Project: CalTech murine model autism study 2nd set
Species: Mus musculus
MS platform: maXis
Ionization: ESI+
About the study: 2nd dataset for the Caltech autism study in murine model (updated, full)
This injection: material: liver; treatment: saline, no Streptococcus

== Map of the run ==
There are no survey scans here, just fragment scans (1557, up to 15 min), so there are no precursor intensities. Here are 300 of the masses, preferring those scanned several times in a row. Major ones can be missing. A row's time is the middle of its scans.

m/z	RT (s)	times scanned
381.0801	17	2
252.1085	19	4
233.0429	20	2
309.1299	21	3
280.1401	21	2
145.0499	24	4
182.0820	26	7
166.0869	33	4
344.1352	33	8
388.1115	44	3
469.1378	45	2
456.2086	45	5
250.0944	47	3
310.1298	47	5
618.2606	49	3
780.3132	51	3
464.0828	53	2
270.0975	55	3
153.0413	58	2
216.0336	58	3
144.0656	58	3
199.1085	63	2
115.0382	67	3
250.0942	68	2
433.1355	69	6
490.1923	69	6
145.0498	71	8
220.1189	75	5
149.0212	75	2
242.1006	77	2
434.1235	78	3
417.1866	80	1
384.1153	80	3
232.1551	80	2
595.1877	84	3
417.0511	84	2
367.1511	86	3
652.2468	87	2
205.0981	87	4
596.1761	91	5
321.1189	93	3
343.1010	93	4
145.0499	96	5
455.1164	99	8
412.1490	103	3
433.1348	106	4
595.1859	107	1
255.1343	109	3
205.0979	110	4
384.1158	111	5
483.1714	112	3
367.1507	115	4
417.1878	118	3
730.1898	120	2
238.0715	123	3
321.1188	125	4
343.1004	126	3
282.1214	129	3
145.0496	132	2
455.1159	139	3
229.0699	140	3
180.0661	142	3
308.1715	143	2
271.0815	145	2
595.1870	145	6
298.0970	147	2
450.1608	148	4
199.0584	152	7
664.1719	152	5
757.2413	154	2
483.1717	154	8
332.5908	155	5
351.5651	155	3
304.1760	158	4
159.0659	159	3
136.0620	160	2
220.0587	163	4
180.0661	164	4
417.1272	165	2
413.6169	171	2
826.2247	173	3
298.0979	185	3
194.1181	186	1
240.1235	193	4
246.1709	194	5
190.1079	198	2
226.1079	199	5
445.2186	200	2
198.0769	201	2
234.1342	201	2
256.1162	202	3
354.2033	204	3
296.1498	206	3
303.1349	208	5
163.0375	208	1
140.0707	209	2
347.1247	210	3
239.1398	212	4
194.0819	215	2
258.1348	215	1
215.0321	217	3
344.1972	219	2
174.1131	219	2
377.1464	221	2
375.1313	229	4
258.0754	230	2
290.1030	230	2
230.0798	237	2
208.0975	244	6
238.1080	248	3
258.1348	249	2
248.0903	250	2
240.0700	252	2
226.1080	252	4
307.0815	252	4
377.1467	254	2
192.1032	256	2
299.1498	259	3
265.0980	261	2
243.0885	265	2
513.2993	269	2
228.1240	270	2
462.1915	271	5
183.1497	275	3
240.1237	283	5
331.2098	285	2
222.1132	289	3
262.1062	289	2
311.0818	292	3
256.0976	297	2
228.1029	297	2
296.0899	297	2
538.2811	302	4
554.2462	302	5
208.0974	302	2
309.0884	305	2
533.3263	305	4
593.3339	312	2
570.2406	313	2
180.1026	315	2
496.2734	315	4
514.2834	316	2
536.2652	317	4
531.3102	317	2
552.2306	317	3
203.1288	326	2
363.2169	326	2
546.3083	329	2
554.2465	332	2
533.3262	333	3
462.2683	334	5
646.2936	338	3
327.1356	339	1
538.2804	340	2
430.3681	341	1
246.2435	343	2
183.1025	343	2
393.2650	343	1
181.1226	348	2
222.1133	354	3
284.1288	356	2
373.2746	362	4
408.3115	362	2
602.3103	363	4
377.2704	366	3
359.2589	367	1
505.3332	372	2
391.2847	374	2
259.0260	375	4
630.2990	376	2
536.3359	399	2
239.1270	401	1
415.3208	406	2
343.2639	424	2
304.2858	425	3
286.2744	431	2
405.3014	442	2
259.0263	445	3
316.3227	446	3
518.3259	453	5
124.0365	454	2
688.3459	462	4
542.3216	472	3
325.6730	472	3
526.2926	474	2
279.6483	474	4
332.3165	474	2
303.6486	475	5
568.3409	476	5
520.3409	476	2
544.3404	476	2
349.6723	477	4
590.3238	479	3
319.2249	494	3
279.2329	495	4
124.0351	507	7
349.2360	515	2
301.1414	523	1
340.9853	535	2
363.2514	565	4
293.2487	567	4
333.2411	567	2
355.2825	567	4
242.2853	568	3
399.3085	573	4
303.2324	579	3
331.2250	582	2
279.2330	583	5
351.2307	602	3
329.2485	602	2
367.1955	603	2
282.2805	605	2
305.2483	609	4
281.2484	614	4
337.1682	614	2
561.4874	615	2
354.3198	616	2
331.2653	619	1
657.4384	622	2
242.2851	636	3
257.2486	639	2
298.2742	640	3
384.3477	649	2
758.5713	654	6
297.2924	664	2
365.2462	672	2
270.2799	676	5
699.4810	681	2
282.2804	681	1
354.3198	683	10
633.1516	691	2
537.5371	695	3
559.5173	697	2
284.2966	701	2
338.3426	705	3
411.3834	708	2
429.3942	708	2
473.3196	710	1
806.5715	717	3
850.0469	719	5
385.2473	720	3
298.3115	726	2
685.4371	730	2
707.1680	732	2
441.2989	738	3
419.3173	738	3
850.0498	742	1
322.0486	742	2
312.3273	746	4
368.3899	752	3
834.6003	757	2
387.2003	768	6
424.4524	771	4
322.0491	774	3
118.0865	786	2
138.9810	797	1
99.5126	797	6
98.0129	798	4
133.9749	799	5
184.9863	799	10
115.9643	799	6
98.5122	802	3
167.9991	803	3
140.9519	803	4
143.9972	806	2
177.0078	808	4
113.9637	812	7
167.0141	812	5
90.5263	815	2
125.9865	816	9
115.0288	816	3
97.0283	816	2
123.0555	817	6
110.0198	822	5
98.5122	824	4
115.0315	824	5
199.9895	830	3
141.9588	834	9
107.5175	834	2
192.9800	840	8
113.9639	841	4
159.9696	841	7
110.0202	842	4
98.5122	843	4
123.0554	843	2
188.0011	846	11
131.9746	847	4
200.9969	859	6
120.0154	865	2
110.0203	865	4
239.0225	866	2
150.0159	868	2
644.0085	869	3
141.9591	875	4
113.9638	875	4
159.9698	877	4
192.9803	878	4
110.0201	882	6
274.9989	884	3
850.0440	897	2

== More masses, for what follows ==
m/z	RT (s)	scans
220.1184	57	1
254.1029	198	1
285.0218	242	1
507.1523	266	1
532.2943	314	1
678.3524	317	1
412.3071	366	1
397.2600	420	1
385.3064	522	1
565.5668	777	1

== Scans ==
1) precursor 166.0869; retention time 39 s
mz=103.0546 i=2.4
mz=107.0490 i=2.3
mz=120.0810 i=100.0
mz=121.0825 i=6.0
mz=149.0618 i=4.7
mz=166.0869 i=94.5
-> Fragments: 120.0810 C8H10N+, 107.0490 C7H7O+, 103.0546 C8H7+. Level 2: Phenylalanine | C9H11NO2 | [M+H]+ | NC(Cc1ccccc1)C(=O)O. Belongs to Carboxylic acids and derivatives.

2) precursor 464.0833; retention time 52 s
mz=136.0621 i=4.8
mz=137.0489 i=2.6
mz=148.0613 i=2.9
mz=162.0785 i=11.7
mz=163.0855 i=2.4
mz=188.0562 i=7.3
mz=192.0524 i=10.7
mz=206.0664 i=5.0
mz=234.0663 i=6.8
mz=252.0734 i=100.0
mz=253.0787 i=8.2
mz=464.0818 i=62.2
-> Assigned product ions: 234.0663 C14H8N3O+, 136.0621 C5H6N5+. 2-[[9-[(2S,3S,4R,5R)-3,4-dihydroxy-5-(phosphonooxymethyl)oxolan-2-yl]purin-6-yl]amino]butanedioic acid, C14H18N5O11P, [M+H]+, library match (level 2). SMILES O=C(O)CC(Nc1ncnc2c1ncn2C1OC(COP(=O)(O)O)C(O)C1O)C(=O)O. Class: Purine nucleotides.

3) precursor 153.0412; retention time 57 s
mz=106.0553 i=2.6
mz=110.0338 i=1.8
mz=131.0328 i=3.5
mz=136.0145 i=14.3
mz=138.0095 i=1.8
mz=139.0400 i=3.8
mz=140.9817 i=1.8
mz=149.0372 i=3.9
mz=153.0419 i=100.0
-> Mass differences fit NH3 to 136.0145. Tentatively Oxypurinol, O=c1nc2[nH][nH]cc-2c(=O)[nH]1 (C5H4N4O2, [M+H]+).

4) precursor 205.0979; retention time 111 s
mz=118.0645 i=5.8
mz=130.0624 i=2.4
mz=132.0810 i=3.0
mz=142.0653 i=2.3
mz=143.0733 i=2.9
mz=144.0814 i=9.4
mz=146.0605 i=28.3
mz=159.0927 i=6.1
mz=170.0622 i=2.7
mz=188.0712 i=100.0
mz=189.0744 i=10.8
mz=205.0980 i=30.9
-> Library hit: Tryptophan; C11H12N2O2; [M+H]+; C(N)(Cc1c[nH]c2ccccc12)C(=O)O. Ambiguous: O=C(O)CNCc1c[nH]c2ccccc12 fits too. (Indoles and derivatives)

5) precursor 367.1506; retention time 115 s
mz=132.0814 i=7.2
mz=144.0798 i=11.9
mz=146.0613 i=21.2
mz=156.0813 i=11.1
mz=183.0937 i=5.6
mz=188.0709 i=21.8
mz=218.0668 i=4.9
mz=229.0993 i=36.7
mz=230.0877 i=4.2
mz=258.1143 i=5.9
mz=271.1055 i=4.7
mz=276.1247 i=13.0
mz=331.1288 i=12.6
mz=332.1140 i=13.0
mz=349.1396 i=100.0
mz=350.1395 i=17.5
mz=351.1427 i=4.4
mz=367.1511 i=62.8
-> Mass differences fit H2O to 349.1396, H2O + NH3 to 332.1140, 2 H2O to 331.1288. Likely 1-beta-D-Glucopyranosyl-L-tryptophan, NC(Cc1cn(C2OC(CO)C(O)C(O)C2O)c2ccccc12)C(=O)O or a close isomer (C17H22N2O7, [M+H]+).

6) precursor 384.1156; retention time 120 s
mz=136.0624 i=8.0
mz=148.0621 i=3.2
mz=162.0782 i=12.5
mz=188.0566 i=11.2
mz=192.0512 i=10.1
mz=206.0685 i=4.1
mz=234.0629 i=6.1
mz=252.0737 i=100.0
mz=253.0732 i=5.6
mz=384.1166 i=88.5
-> Assigned product ions: 253.0732 C13H9N4O2+, 206.0685 C8H8N5O2+, 162.0782 C7H8N5+, 136.0624 C5H6N5+. Neutral formula C14H17N5O8 ([M+H]+); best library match S-N6-succinyladenosine, SMILES c1nc2c(NC(CC(=O)O)C(=O)O)ncnc2n1C1OC(CO)C(O)C1O. Compound class: Purine nucleosides.

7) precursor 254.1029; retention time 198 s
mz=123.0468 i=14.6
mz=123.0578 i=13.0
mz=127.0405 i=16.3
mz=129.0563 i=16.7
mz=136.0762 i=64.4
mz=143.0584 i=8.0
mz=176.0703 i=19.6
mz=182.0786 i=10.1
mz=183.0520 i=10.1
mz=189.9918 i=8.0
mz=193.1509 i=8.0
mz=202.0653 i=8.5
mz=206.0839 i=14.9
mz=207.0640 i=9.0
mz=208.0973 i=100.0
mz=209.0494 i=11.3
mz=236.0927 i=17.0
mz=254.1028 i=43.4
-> Mass differences fit H2O to 236.0927, CH2O2 to 208.0973. Tentatively N-Lactoyl-tyrosine (N-Lac-Tyr), CC(O)C(=O)NC(Cc1ccc(O)cc1)C(=O)O or a related isomer (C12H15NO5, [M+H]+). Class: Carboxylic acids and derivatives.

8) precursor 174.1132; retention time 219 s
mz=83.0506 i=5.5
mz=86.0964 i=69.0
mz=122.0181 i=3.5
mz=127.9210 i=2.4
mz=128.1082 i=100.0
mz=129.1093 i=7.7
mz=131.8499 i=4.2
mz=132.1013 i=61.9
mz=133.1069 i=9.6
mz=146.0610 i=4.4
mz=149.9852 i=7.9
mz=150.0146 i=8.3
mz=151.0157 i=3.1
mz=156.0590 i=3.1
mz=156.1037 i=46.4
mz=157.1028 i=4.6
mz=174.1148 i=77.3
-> The precursor loses C2H2O (ketene) to 132.1013, CH2O2 (formic acid (or H2O + CO)) to 128.1082. Characteristic ions: 86.0964 leucine/isoleucine immonium. Neutral formula C8H15NO3 ([M+H]+); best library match N-acetyl-l-leucine, SMILES CC(=O)NC(CC(C)C)C(=O)O. Regioisomers cannot be ruled out by MS2. Class: Organic acids and derivatives > Carboxylic acids and derivatives.

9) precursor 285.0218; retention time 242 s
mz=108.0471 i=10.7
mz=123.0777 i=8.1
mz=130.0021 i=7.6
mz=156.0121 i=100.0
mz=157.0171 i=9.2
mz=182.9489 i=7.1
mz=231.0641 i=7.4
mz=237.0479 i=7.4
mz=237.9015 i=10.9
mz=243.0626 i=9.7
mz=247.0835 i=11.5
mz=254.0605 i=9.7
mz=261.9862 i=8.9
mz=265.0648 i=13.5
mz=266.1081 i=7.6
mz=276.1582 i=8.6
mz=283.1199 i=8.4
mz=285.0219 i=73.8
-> Tentatively Sulfachloropyridazine, Nc1ccc(S(=O)(=O)Nc2ccc(Cl)nn2)cc1 (C10H9ClN4O2S, [M+H]+). Class: Benzene and substituted derivatives.
Chance of each structure for C10H9ClN4O2S [M+H]+:
- Sulfachloropyridazine, Nc1ccc(S(=O)(=O)Nc2ccc(Cl)nn2)cc1: 0.57
- Sulfaclozine, Nc1ccc(S(=O)(=O)Nc2cncc(Cl)n2)cc1: 0.36
- other: 0.07

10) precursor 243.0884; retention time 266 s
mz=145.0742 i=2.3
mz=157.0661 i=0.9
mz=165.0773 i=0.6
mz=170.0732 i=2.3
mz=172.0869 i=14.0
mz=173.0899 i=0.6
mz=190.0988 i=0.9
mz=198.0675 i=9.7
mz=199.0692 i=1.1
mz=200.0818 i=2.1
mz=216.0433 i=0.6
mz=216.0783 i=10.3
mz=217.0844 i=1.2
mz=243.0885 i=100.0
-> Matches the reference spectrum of lumichrome. Formula C12H10N4O2, ion [M+H]+, structure Cc1cc2nc3nc(O)nc(O)c3nc2cc1C. (Pteridines and derivatives)

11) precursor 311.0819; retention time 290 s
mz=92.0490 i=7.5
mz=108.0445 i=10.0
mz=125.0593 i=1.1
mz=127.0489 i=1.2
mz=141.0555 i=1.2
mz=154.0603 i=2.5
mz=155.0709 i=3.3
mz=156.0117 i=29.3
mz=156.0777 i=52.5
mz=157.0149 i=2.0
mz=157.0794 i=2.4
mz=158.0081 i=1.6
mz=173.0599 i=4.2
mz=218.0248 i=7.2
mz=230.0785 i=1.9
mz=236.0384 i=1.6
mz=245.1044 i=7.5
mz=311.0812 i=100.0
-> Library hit: Sulfadimethoxine; C12H14N4O4S; [M+H]+; COc1cc(NS(=O)(=O)c2ccc(N)cc2)nc(OC)n1. The isomer Sulfadoxine (COc1ncnc(NS(=O)(=O)c2ccc(N)cc2)c1OC) fits about as well. Compound class: Benzene and substituted derivatives.

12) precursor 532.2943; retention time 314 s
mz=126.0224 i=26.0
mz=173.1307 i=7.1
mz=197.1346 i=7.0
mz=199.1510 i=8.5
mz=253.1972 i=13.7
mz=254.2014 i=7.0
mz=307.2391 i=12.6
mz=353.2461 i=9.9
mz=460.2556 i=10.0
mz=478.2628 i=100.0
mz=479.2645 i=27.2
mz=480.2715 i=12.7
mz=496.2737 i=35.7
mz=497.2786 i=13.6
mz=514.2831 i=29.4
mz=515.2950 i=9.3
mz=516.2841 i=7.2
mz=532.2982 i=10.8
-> Mass differences fit H2O to 514.2831, 2 H2O to 496.2737, 3 H2O to 478.2628. Tentatively CC(CC(O)C(=O)NCCS(=O)(=O)O)C1CCC2C3C(O)CC4CC(O)CCC4(C)C3CC(O)C12C or a related isomer (C26H45NO8S, [M+H]+). Class: Steroids and steroid derivatives.
Chance of each structure for C26H45NO8S [M+H]+:
- CC(CC(O)C(=O)NCCS(=O)(=O)O)C1CCC2C3C(O)CC4CC(O)CCC4(C)C3CC(O)C12C: 0.20
- CC(CC(O)C(=O)NCCS(=O)(=O)O)C1CC(O)C2C3C(O)CC4CC(O)CCC4(C)C3CCC12C: 0.03
- other: 0.77

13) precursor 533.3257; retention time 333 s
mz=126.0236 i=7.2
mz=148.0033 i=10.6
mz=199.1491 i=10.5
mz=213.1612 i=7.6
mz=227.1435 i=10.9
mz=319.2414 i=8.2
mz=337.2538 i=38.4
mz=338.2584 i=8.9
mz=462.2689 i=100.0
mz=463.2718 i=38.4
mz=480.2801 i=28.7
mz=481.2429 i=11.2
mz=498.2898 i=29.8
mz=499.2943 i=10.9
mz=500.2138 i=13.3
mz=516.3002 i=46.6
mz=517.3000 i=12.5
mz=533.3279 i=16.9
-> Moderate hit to Taurocholic acid, CC(CCC(=O)NCCS(=O)(=O)O)C1CCC2C3C(O)CC4CC(O)CCC4(C)C3CC(O)C12C; C26H45NO7S as [M+NH4]+. The formula is firmer than the structure. (Lipids and lipid-like molecules / Steroids and steroid derivatives)

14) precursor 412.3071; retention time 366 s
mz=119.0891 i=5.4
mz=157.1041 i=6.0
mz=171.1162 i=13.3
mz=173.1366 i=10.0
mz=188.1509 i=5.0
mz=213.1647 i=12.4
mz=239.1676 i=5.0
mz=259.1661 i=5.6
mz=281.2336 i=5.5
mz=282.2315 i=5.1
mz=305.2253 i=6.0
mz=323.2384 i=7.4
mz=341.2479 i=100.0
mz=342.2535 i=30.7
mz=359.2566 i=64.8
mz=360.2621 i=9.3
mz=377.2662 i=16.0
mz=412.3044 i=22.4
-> Likely Norcholic acid, CC(CC(=O)O)C1CCC2C3C(O)CC4CC(O)CCC4(C)C3CC(O)C12C or a close isomer (C23H38O5, [M+NH4]+). Class: Steroids and steroid derivatives.
Chance of each structure for C23H38O5 [M+NH4]+:
- Norcholic acid, CC(CC(=O)O)C1CCC2C3C(O)CC4CC(O)CCC4(C)C3CC(O)C12C: 0.29
- CC(CCC(=O)O)C1CCC2C1C(O)CC1C2C(O)CC2CC(O)CCC21C: 0.06
- Noravicholic acid, CC(CC(=O)O)C1C(O)CC2C3C(O)CC4CC(O)CCC4(C)C3CCC21C: 0.05
- other: 0.60

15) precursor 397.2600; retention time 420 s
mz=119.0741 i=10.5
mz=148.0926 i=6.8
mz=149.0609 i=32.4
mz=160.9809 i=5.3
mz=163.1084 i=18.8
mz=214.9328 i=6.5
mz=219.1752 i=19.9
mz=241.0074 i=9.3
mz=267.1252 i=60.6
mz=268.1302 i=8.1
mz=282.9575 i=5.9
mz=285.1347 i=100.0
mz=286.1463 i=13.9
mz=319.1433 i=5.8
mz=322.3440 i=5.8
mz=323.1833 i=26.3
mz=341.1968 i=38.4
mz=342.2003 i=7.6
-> Mass differences fit C4H8 to 341.1968. Tentatively CC(C)(C)c1cc(CCC(=O)OCC(CO)(CO)CO)cc(C(C)(C)C)c1O or a related isomer (C22H36O6, [M+H]+). Class: Fatty Acyls.
Chance of each structure for C22H36O6 [M+H]+:
- CC(C)(C)c1cc(CCC(=O)OCC(CO)(CO)CO)cc(C(C)(C)C)c1O: 0.43
- other: 0.57

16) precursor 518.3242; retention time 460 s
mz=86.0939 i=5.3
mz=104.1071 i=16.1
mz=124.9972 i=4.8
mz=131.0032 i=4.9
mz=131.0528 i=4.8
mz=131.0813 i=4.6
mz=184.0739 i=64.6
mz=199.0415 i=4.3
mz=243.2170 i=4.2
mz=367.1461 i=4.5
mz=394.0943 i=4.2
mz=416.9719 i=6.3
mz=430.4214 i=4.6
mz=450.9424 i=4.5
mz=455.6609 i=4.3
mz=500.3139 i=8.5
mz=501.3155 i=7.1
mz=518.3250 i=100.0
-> Fragments: 500.3139 C26H47NO6P+, 184.0739 C5H15NO4P+, 104.1071 C5H14NO+. [M+H]+ of LPC 18:3, C26H48NO7P (rule-based lipid annotation).

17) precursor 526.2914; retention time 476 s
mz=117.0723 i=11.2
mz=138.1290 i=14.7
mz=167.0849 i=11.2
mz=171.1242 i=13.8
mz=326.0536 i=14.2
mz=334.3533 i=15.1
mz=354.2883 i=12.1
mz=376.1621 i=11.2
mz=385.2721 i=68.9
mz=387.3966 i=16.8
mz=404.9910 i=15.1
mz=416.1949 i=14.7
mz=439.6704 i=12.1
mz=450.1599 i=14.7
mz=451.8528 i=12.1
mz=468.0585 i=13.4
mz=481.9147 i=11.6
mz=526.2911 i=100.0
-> LPE 22:6, C27H44NO7P, [M+H]+; lysophosphatidylethanolamine by its class-specific fragments.

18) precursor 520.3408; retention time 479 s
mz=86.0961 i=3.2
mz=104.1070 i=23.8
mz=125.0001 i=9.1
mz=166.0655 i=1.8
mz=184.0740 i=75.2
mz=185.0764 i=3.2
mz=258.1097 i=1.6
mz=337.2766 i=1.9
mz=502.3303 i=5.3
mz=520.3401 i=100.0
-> Assigned ions: 184.0740 C5H15NO4P+, 125.0001 C2H6O4P+, 104.1070 C5H14NO+. Fragments are those of a lysophosphatidylcholine. Mass fits LPC 18:2, C26H50NO7P, as [M+H]+.

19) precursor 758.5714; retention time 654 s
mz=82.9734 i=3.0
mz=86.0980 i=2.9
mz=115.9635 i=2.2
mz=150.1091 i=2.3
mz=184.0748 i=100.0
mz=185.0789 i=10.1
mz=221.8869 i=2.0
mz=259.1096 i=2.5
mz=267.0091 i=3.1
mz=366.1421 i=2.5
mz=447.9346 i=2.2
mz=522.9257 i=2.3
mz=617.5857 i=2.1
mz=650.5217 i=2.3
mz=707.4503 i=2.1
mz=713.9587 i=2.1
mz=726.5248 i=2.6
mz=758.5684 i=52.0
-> PC 34:2, C42H80NO8P, [M+H]+; phosphatidylcholine by its class-specific fragments.

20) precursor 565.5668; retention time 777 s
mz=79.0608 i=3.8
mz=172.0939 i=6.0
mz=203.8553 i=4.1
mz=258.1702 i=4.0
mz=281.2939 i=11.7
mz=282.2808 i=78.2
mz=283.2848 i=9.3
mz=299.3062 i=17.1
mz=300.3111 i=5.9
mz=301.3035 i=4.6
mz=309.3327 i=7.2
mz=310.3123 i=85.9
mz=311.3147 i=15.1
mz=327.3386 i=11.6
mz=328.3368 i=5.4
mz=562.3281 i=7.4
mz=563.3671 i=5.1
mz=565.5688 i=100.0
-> Tentatively N-[2-(hexadecanoylamino)ethyl]octadecanamide, CCCCCCCCCCCCCCCCCC(=O)NCCNC(=O)CCCCCCCCCCCCCCC or a related isomer (C36H72N2O2, [M+H]+). This scan alone may not settle the call.

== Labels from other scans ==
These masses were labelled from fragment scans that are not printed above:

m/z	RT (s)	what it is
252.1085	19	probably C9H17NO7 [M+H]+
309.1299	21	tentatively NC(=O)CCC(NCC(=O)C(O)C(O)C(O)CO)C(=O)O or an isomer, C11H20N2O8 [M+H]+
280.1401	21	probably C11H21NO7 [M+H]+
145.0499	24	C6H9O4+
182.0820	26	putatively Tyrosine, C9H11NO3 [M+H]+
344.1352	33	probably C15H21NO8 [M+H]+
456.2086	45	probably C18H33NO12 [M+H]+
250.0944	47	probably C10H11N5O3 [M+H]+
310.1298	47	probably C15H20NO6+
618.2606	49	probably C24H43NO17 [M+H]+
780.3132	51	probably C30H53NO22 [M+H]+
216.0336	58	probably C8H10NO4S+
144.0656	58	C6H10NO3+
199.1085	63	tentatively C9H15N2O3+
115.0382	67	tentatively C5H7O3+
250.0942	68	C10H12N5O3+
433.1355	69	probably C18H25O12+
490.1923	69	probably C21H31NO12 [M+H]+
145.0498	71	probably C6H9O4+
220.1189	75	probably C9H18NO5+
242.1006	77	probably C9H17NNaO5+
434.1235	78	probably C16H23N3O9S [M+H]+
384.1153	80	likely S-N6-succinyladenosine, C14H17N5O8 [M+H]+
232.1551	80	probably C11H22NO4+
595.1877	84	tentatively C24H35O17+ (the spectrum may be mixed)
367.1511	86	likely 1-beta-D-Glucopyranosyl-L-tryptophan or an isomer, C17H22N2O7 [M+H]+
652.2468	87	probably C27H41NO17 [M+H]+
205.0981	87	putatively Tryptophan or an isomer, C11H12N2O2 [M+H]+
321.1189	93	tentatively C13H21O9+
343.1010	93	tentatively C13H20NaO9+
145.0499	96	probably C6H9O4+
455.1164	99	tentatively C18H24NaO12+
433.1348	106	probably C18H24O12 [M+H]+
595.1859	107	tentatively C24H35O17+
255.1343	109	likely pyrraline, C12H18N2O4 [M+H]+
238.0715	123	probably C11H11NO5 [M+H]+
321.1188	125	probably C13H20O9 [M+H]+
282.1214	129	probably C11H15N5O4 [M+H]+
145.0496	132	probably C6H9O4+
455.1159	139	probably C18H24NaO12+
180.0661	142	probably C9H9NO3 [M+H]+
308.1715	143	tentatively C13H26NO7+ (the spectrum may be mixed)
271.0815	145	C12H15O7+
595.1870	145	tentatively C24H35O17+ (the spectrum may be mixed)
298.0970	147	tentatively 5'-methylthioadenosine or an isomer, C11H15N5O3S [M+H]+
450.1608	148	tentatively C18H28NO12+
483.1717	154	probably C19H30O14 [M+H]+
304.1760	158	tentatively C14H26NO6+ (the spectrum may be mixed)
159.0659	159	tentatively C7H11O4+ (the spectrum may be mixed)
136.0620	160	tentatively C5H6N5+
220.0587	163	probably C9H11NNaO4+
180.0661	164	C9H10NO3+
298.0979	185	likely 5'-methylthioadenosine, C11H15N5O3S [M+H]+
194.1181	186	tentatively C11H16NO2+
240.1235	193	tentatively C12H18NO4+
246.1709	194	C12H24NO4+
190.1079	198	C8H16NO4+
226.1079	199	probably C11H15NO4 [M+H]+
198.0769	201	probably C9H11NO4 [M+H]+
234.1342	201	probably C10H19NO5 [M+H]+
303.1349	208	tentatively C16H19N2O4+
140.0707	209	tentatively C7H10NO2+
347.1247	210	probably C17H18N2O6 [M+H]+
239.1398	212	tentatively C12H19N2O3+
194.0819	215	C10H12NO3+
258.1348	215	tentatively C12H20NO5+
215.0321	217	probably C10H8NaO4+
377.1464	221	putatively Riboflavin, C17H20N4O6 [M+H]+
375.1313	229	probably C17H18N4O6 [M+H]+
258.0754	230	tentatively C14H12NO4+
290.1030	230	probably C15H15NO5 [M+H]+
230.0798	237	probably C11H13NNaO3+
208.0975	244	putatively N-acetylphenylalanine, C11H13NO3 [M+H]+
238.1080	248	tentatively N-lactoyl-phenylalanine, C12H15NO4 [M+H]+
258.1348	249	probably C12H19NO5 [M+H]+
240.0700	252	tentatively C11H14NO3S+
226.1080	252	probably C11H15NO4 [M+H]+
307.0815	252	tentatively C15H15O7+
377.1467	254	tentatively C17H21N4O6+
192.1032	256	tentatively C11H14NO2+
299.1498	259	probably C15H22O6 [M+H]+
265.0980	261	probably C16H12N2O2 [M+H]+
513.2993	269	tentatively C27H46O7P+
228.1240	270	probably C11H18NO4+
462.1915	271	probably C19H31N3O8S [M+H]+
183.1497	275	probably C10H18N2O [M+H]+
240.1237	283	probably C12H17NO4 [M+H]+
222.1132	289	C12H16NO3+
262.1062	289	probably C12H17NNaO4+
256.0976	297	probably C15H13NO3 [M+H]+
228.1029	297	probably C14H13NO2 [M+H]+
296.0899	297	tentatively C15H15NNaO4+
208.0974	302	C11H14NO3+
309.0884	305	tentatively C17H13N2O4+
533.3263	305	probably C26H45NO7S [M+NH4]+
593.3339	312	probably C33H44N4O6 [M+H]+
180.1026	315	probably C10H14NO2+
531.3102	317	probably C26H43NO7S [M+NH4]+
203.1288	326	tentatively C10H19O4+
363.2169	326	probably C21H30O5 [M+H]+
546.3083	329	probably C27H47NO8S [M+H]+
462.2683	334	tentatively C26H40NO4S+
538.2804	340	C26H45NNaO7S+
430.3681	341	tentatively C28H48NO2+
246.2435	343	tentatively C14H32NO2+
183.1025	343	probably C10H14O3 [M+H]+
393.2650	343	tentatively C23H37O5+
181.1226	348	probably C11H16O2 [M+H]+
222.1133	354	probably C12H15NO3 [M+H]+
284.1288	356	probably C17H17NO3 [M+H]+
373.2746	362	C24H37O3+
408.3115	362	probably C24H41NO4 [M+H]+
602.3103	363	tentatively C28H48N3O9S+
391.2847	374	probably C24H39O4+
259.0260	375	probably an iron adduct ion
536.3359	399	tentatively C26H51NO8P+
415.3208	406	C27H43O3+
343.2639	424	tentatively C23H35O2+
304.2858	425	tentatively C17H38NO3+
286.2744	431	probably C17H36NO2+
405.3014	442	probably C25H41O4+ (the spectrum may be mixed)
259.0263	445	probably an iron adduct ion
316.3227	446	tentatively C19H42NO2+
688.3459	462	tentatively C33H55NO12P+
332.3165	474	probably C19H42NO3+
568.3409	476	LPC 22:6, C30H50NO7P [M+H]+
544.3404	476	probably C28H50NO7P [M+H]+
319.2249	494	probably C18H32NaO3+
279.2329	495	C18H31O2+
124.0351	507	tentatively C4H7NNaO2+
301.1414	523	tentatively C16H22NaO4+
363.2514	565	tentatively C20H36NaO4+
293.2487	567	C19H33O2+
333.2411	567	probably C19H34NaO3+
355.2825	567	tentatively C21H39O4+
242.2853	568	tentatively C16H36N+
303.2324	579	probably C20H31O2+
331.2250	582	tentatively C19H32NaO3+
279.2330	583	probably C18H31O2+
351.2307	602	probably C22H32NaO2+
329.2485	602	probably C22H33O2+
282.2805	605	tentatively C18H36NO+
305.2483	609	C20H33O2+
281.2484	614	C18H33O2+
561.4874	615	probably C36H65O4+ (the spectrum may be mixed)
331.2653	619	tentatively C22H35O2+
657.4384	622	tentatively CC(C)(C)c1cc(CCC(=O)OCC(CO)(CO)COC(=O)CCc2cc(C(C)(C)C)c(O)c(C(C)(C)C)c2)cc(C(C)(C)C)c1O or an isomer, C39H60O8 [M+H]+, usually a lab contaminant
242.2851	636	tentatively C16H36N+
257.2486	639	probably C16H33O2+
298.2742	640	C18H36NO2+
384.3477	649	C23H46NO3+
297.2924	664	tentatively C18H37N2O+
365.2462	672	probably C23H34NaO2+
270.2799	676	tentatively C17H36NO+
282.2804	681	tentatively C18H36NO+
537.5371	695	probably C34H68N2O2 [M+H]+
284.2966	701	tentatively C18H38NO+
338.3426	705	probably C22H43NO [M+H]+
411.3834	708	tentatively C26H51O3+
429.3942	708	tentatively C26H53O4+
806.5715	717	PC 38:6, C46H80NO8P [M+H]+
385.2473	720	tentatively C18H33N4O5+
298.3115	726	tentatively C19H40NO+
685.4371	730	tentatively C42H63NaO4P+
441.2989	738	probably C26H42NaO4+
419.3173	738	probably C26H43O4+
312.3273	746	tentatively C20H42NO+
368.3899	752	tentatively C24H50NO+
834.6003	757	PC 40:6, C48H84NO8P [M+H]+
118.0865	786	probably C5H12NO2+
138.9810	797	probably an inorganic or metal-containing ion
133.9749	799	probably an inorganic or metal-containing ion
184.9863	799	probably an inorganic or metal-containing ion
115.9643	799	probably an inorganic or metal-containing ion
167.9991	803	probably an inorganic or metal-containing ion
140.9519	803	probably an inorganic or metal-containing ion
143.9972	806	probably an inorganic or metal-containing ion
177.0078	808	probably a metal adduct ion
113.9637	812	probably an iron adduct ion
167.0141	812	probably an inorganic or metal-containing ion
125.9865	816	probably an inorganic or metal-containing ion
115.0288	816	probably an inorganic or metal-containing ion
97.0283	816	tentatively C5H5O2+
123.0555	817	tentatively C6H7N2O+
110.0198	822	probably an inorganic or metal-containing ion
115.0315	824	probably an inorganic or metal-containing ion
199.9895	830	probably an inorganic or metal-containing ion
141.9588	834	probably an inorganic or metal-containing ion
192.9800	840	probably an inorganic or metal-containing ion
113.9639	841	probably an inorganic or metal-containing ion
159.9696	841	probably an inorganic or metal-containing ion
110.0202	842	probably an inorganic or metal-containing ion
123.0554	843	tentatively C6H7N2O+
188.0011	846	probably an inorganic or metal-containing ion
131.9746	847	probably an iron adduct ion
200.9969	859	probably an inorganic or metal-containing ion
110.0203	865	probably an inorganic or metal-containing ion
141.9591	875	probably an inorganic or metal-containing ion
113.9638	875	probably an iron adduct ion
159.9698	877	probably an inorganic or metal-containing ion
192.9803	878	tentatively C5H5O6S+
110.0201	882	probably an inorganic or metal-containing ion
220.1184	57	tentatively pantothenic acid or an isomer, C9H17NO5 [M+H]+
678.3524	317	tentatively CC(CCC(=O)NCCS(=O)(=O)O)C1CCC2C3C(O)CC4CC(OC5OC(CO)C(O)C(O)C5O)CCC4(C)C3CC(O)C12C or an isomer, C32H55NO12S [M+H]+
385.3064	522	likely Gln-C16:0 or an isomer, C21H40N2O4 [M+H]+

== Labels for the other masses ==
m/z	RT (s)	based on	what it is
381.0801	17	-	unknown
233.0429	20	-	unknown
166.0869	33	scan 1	putatively Phenylalanine, C9H11NO2 [M+H]+
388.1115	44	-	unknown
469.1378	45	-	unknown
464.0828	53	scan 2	putatively 2-[[9-[(2S,3S,4R,5R)-3,4-dihydroxy-5-(phosphonooxymethyl)oxolan-2-yl]purin-6-yl]amino]butanedioic acid, C14H18N5O11P [M+H]+
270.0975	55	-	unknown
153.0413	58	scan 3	tentatively Oxypurinol, C5H4N4O2 [M+H]+
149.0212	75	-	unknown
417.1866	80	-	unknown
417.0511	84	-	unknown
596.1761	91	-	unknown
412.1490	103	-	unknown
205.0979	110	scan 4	putatively Tryptophan or an isomer, C11H12N2O2 [M+H]+
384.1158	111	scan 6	putatively S-N6-succinyladenosine, C14H17N5O8 [M+H]+
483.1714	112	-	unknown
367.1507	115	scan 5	likely 1-beta-D-Glucopyranosyl-L-tryptophan or an isomer, C17H22N2O7 [M+H]+
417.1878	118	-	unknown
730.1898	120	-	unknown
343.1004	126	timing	probably [M+Na]+ of the molecule that gives 321.1188 (C13H20O9)
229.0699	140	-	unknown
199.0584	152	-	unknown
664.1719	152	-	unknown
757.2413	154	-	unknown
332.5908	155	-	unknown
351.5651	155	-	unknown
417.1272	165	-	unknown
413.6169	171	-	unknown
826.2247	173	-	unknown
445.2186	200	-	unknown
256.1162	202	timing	probably [M+Na]+ of the molecule that gives 234.1342 (C10H19NO5)
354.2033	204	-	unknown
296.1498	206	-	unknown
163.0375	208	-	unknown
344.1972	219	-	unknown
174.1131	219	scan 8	putatively N-acetyl-l-leucine or an isomer, C8H15NO3 [M+H]+
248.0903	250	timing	probably [M+Na]+ of the molecule that gives 226.1080 (C11H15NO4)
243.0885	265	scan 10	putatively lumichrome, C12H10N4O2 [M+H]+
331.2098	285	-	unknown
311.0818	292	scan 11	putatively Sulfadimethoxine or an isomer, C12H14N4O4S [M+H]+, often an added standard
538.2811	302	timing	probably [M+Na]+ of the molecule that gives 533.3263 (C26H45NO7S)
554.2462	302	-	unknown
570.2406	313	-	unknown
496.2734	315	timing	probably [M+H-2H2O]+ of the molecule that gives 532.2943 (C26H45NO8S)
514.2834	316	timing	probably [M+H-H2O]+ of the molecule that gives 532.2943 (C26H45NO8S)
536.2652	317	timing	probably [M+Na]+ of the molecule that gives 531.3102 (C26H43NO7S)
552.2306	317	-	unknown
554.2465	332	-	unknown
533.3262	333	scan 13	tentatively Taurocholic acid or an isomer, C26H45NO7S [M+NH4]+
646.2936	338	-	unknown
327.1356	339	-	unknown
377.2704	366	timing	probably [M+H-H2O]+ of the molecule that gives 412.3071 (likely Norcholic acid or an isomer)
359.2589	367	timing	probably [M+H-2H2O]+ of the molecule that gives 412.3071 (likely Norcholic acid or an isomer)
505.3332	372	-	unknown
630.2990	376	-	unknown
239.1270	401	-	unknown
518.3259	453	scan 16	LPC 18:3, C26H48NO7P [M+H]+
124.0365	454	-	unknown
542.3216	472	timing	probably [M+Na]+ of the molecule that gives 520.3409 (LPC 18:2)
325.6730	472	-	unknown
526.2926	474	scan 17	LPE 22:6, C27H44NO7P [M+H]+
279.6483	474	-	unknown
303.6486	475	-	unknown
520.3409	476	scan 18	LPC 18:2, C26H50NO7P [M+H]+
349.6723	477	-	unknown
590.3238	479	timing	probably [M+Na]+ of the molecule that gives 568.3409 (LPC 22:6)
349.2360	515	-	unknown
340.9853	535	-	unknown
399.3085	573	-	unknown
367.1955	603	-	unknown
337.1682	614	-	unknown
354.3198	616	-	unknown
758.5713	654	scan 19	PC 34:2, C42H80NO8P [M+H]+
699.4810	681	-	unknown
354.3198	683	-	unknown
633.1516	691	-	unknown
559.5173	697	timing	probably [M+Na]+ of the molecule that gives 537.5371 (C34H68N2O2)
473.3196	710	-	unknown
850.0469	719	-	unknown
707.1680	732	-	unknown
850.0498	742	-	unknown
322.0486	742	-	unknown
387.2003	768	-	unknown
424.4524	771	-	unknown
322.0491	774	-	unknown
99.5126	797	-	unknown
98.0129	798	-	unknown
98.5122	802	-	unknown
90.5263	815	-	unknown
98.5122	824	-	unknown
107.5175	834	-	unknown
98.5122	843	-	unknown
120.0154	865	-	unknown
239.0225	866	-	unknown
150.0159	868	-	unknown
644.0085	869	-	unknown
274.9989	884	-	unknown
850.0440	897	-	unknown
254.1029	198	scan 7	tentatively N-Lactoyl-tyrosine (N-Lac-Tyr) or an isomer, C12H15NO5 [M+H]+
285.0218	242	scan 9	tentatively Sulfachloropyridazine, C10H9ClN4O2S [M+H]+, often an added standard
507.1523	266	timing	probably [2M+Na]+ of the molecule that gives 243.0885 (putatively lumichrome)
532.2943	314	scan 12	tentatively CC(CC(O)C(=O)NCCS(=O)(=O)O)C1CCC2C3C(O)CC4CC(O)CCC4(C)C3CC(O)C12C or an isomer, C26H45NO8S [M+H]+
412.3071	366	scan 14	likely Norcholic acid or an isomer, C23H38O5 [M+NH4]+
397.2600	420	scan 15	tentatively CC(C)(C)c1cc(CCC(=O)OCC(CO)(CO)CO)cc(C(C)(C)C)c1O or an isomer, C22H36O6 [M+H]+, usually a lab contaminant
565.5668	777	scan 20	tentatively N-[2-(hexadecanoylamino)ethyl]octadecanamide or an isomer, C36H72N2O2 [M+H]+, usually a lab contaminant

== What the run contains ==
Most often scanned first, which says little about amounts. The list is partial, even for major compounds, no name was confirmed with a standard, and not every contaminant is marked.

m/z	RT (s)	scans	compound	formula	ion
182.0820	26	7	putatively Tyrosine	C9H11NO3	[M+H]+
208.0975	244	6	putatively N-acetylphenylalanine	C11H13NO3	[M+H]+
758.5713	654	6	PC 34:2	C42H80NO8P	[M+H]+
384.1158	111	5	putatively S-N6-succinyladenosine	C14H17N5O8	[M+H]+
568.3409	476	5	LPC 22:6	C30H50NO7P	[M+H]+
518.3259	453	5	LPC 18:3	C26H48NO7P	[M+H]+
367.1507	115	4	likely 1-beta-D-Glucopyranosyl-L-tryptophan or an isomer	C17H22N2O7	[M+H]+
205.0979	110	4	putatively Tryptophan or an isomer	C11H12N2O2	[M+H]+
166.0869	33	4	putatively Phenylalanine	C9H11NO2	[M+H]+
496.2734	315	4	tentatively CC(CC(O)C(=O)NCCS(=O)(=O)O)C1CCC2C3C(O)CC4CC(O)CCC4(C)C3CC(O)C12C or an isomer	C26H45NO8S	probably [M+H-2H2O]+
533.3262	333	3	tentatively Taurocholic acid or an isomer	C26H45NO7S	[M+NH4]+
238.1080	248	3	tentatively N-lactoyl-phenylalanine	C12H15NO4	[M+H]+
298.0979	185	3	likely 5'-methylthioadenosine	C11H15N5O3S	[M+H]+
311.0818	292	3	putatively Sulfadimethoxine or an isomer, often an added standard	C12H14N4O4S	[M+H]+
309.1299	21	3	tentatively NC(=O)CCC(NCC(=O)C(O)C(O)C(O)CO)C(=O)O or an isomer	C11H20N2O8	[M+H]+
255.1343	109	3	likely pyrraline	C12H18N2O4	[M+H]+
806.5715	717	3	PC 38:6	C46H80NO8P	[M+H]+
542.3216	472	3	LPC 18:2	C26H50NO7P	probably [M+Na]+
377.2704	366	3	likely Norcholic acid or an isomer	C23H38O5	probably [M+H-H2O]+
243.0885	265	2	putatively lumichrome	C12H10N4O2	[M+H]+
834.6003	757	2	PC 40:6	C48H84NO8P	[M+H]+
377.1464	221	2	putatively Riboflavin	C17H20N4O6	[M+H]+
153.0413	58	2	tentatively Oxypurinol	C5H4N4O2	[M+H]+
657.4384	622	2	tentatively CC(C)(C)c1cc(CCC(=O)OCC(CO)(CO)COC(=O)CCc2cc(C(C)(C)C)c(O)c(C(C)(C)C)c2)cc(C(C)(C)C)c1O or an isomer, usually a lab contaminant	C39H60O8	[M+H]+
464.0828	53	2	putatively 2-[[9-[(2S,3S,4R,5R)-3,4-dihydroxy-5-(phosphonooxymethyl)oxolan-2-yl]purin-6-yl]amino]butanedioic acid	C14H18N5O11P	[M+H]+
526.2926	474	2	LPE 22:6	C27H44NO7P	[M+H]+
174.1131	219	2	putatively N-acetyl-l-leucine or an isomer	C8H15NO3	[M+H]+
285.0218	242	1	tentatively Sulfachloropyridazine, often an added standard	C10H9ClN4O2S	[M+H]+
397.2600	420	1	tentatively CC(C)(C)c1cc(CCC(=O)OCC(CO)(CO)CO)cc(C(C)(C)C)c1O or an isomer, usually a lab contaminant	C22H36O6	[M+H]+
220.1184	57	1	tentatively pantothenic acid or an isomer	C9H17NO5	[M+H]+
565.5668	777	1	tentatively N-[2-(hexadecanoylamino)ethyl]octadecanamide or an isomer, usually a lab contaminant	C36H72N2O2	[M+H]+
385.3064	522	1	likely Gln-C16:0 or an isomer	C21H40N2O4	[M+H]+
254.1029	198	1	tentatively N-Lactoyl-tyrosine (N-Lac-Tyr) or an isomer	C12H15NO5	[M+H]+
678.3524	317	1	tentatively CC(CCC(=O)NCCS(=O)(=O)O)C1CCC2C3C(O)CC4CC(OC5OC(CO)C(O)C(O)C5O)CCC4(C)C3CC(O)C12C or an isomer	C32H55NO12S	[M+H]+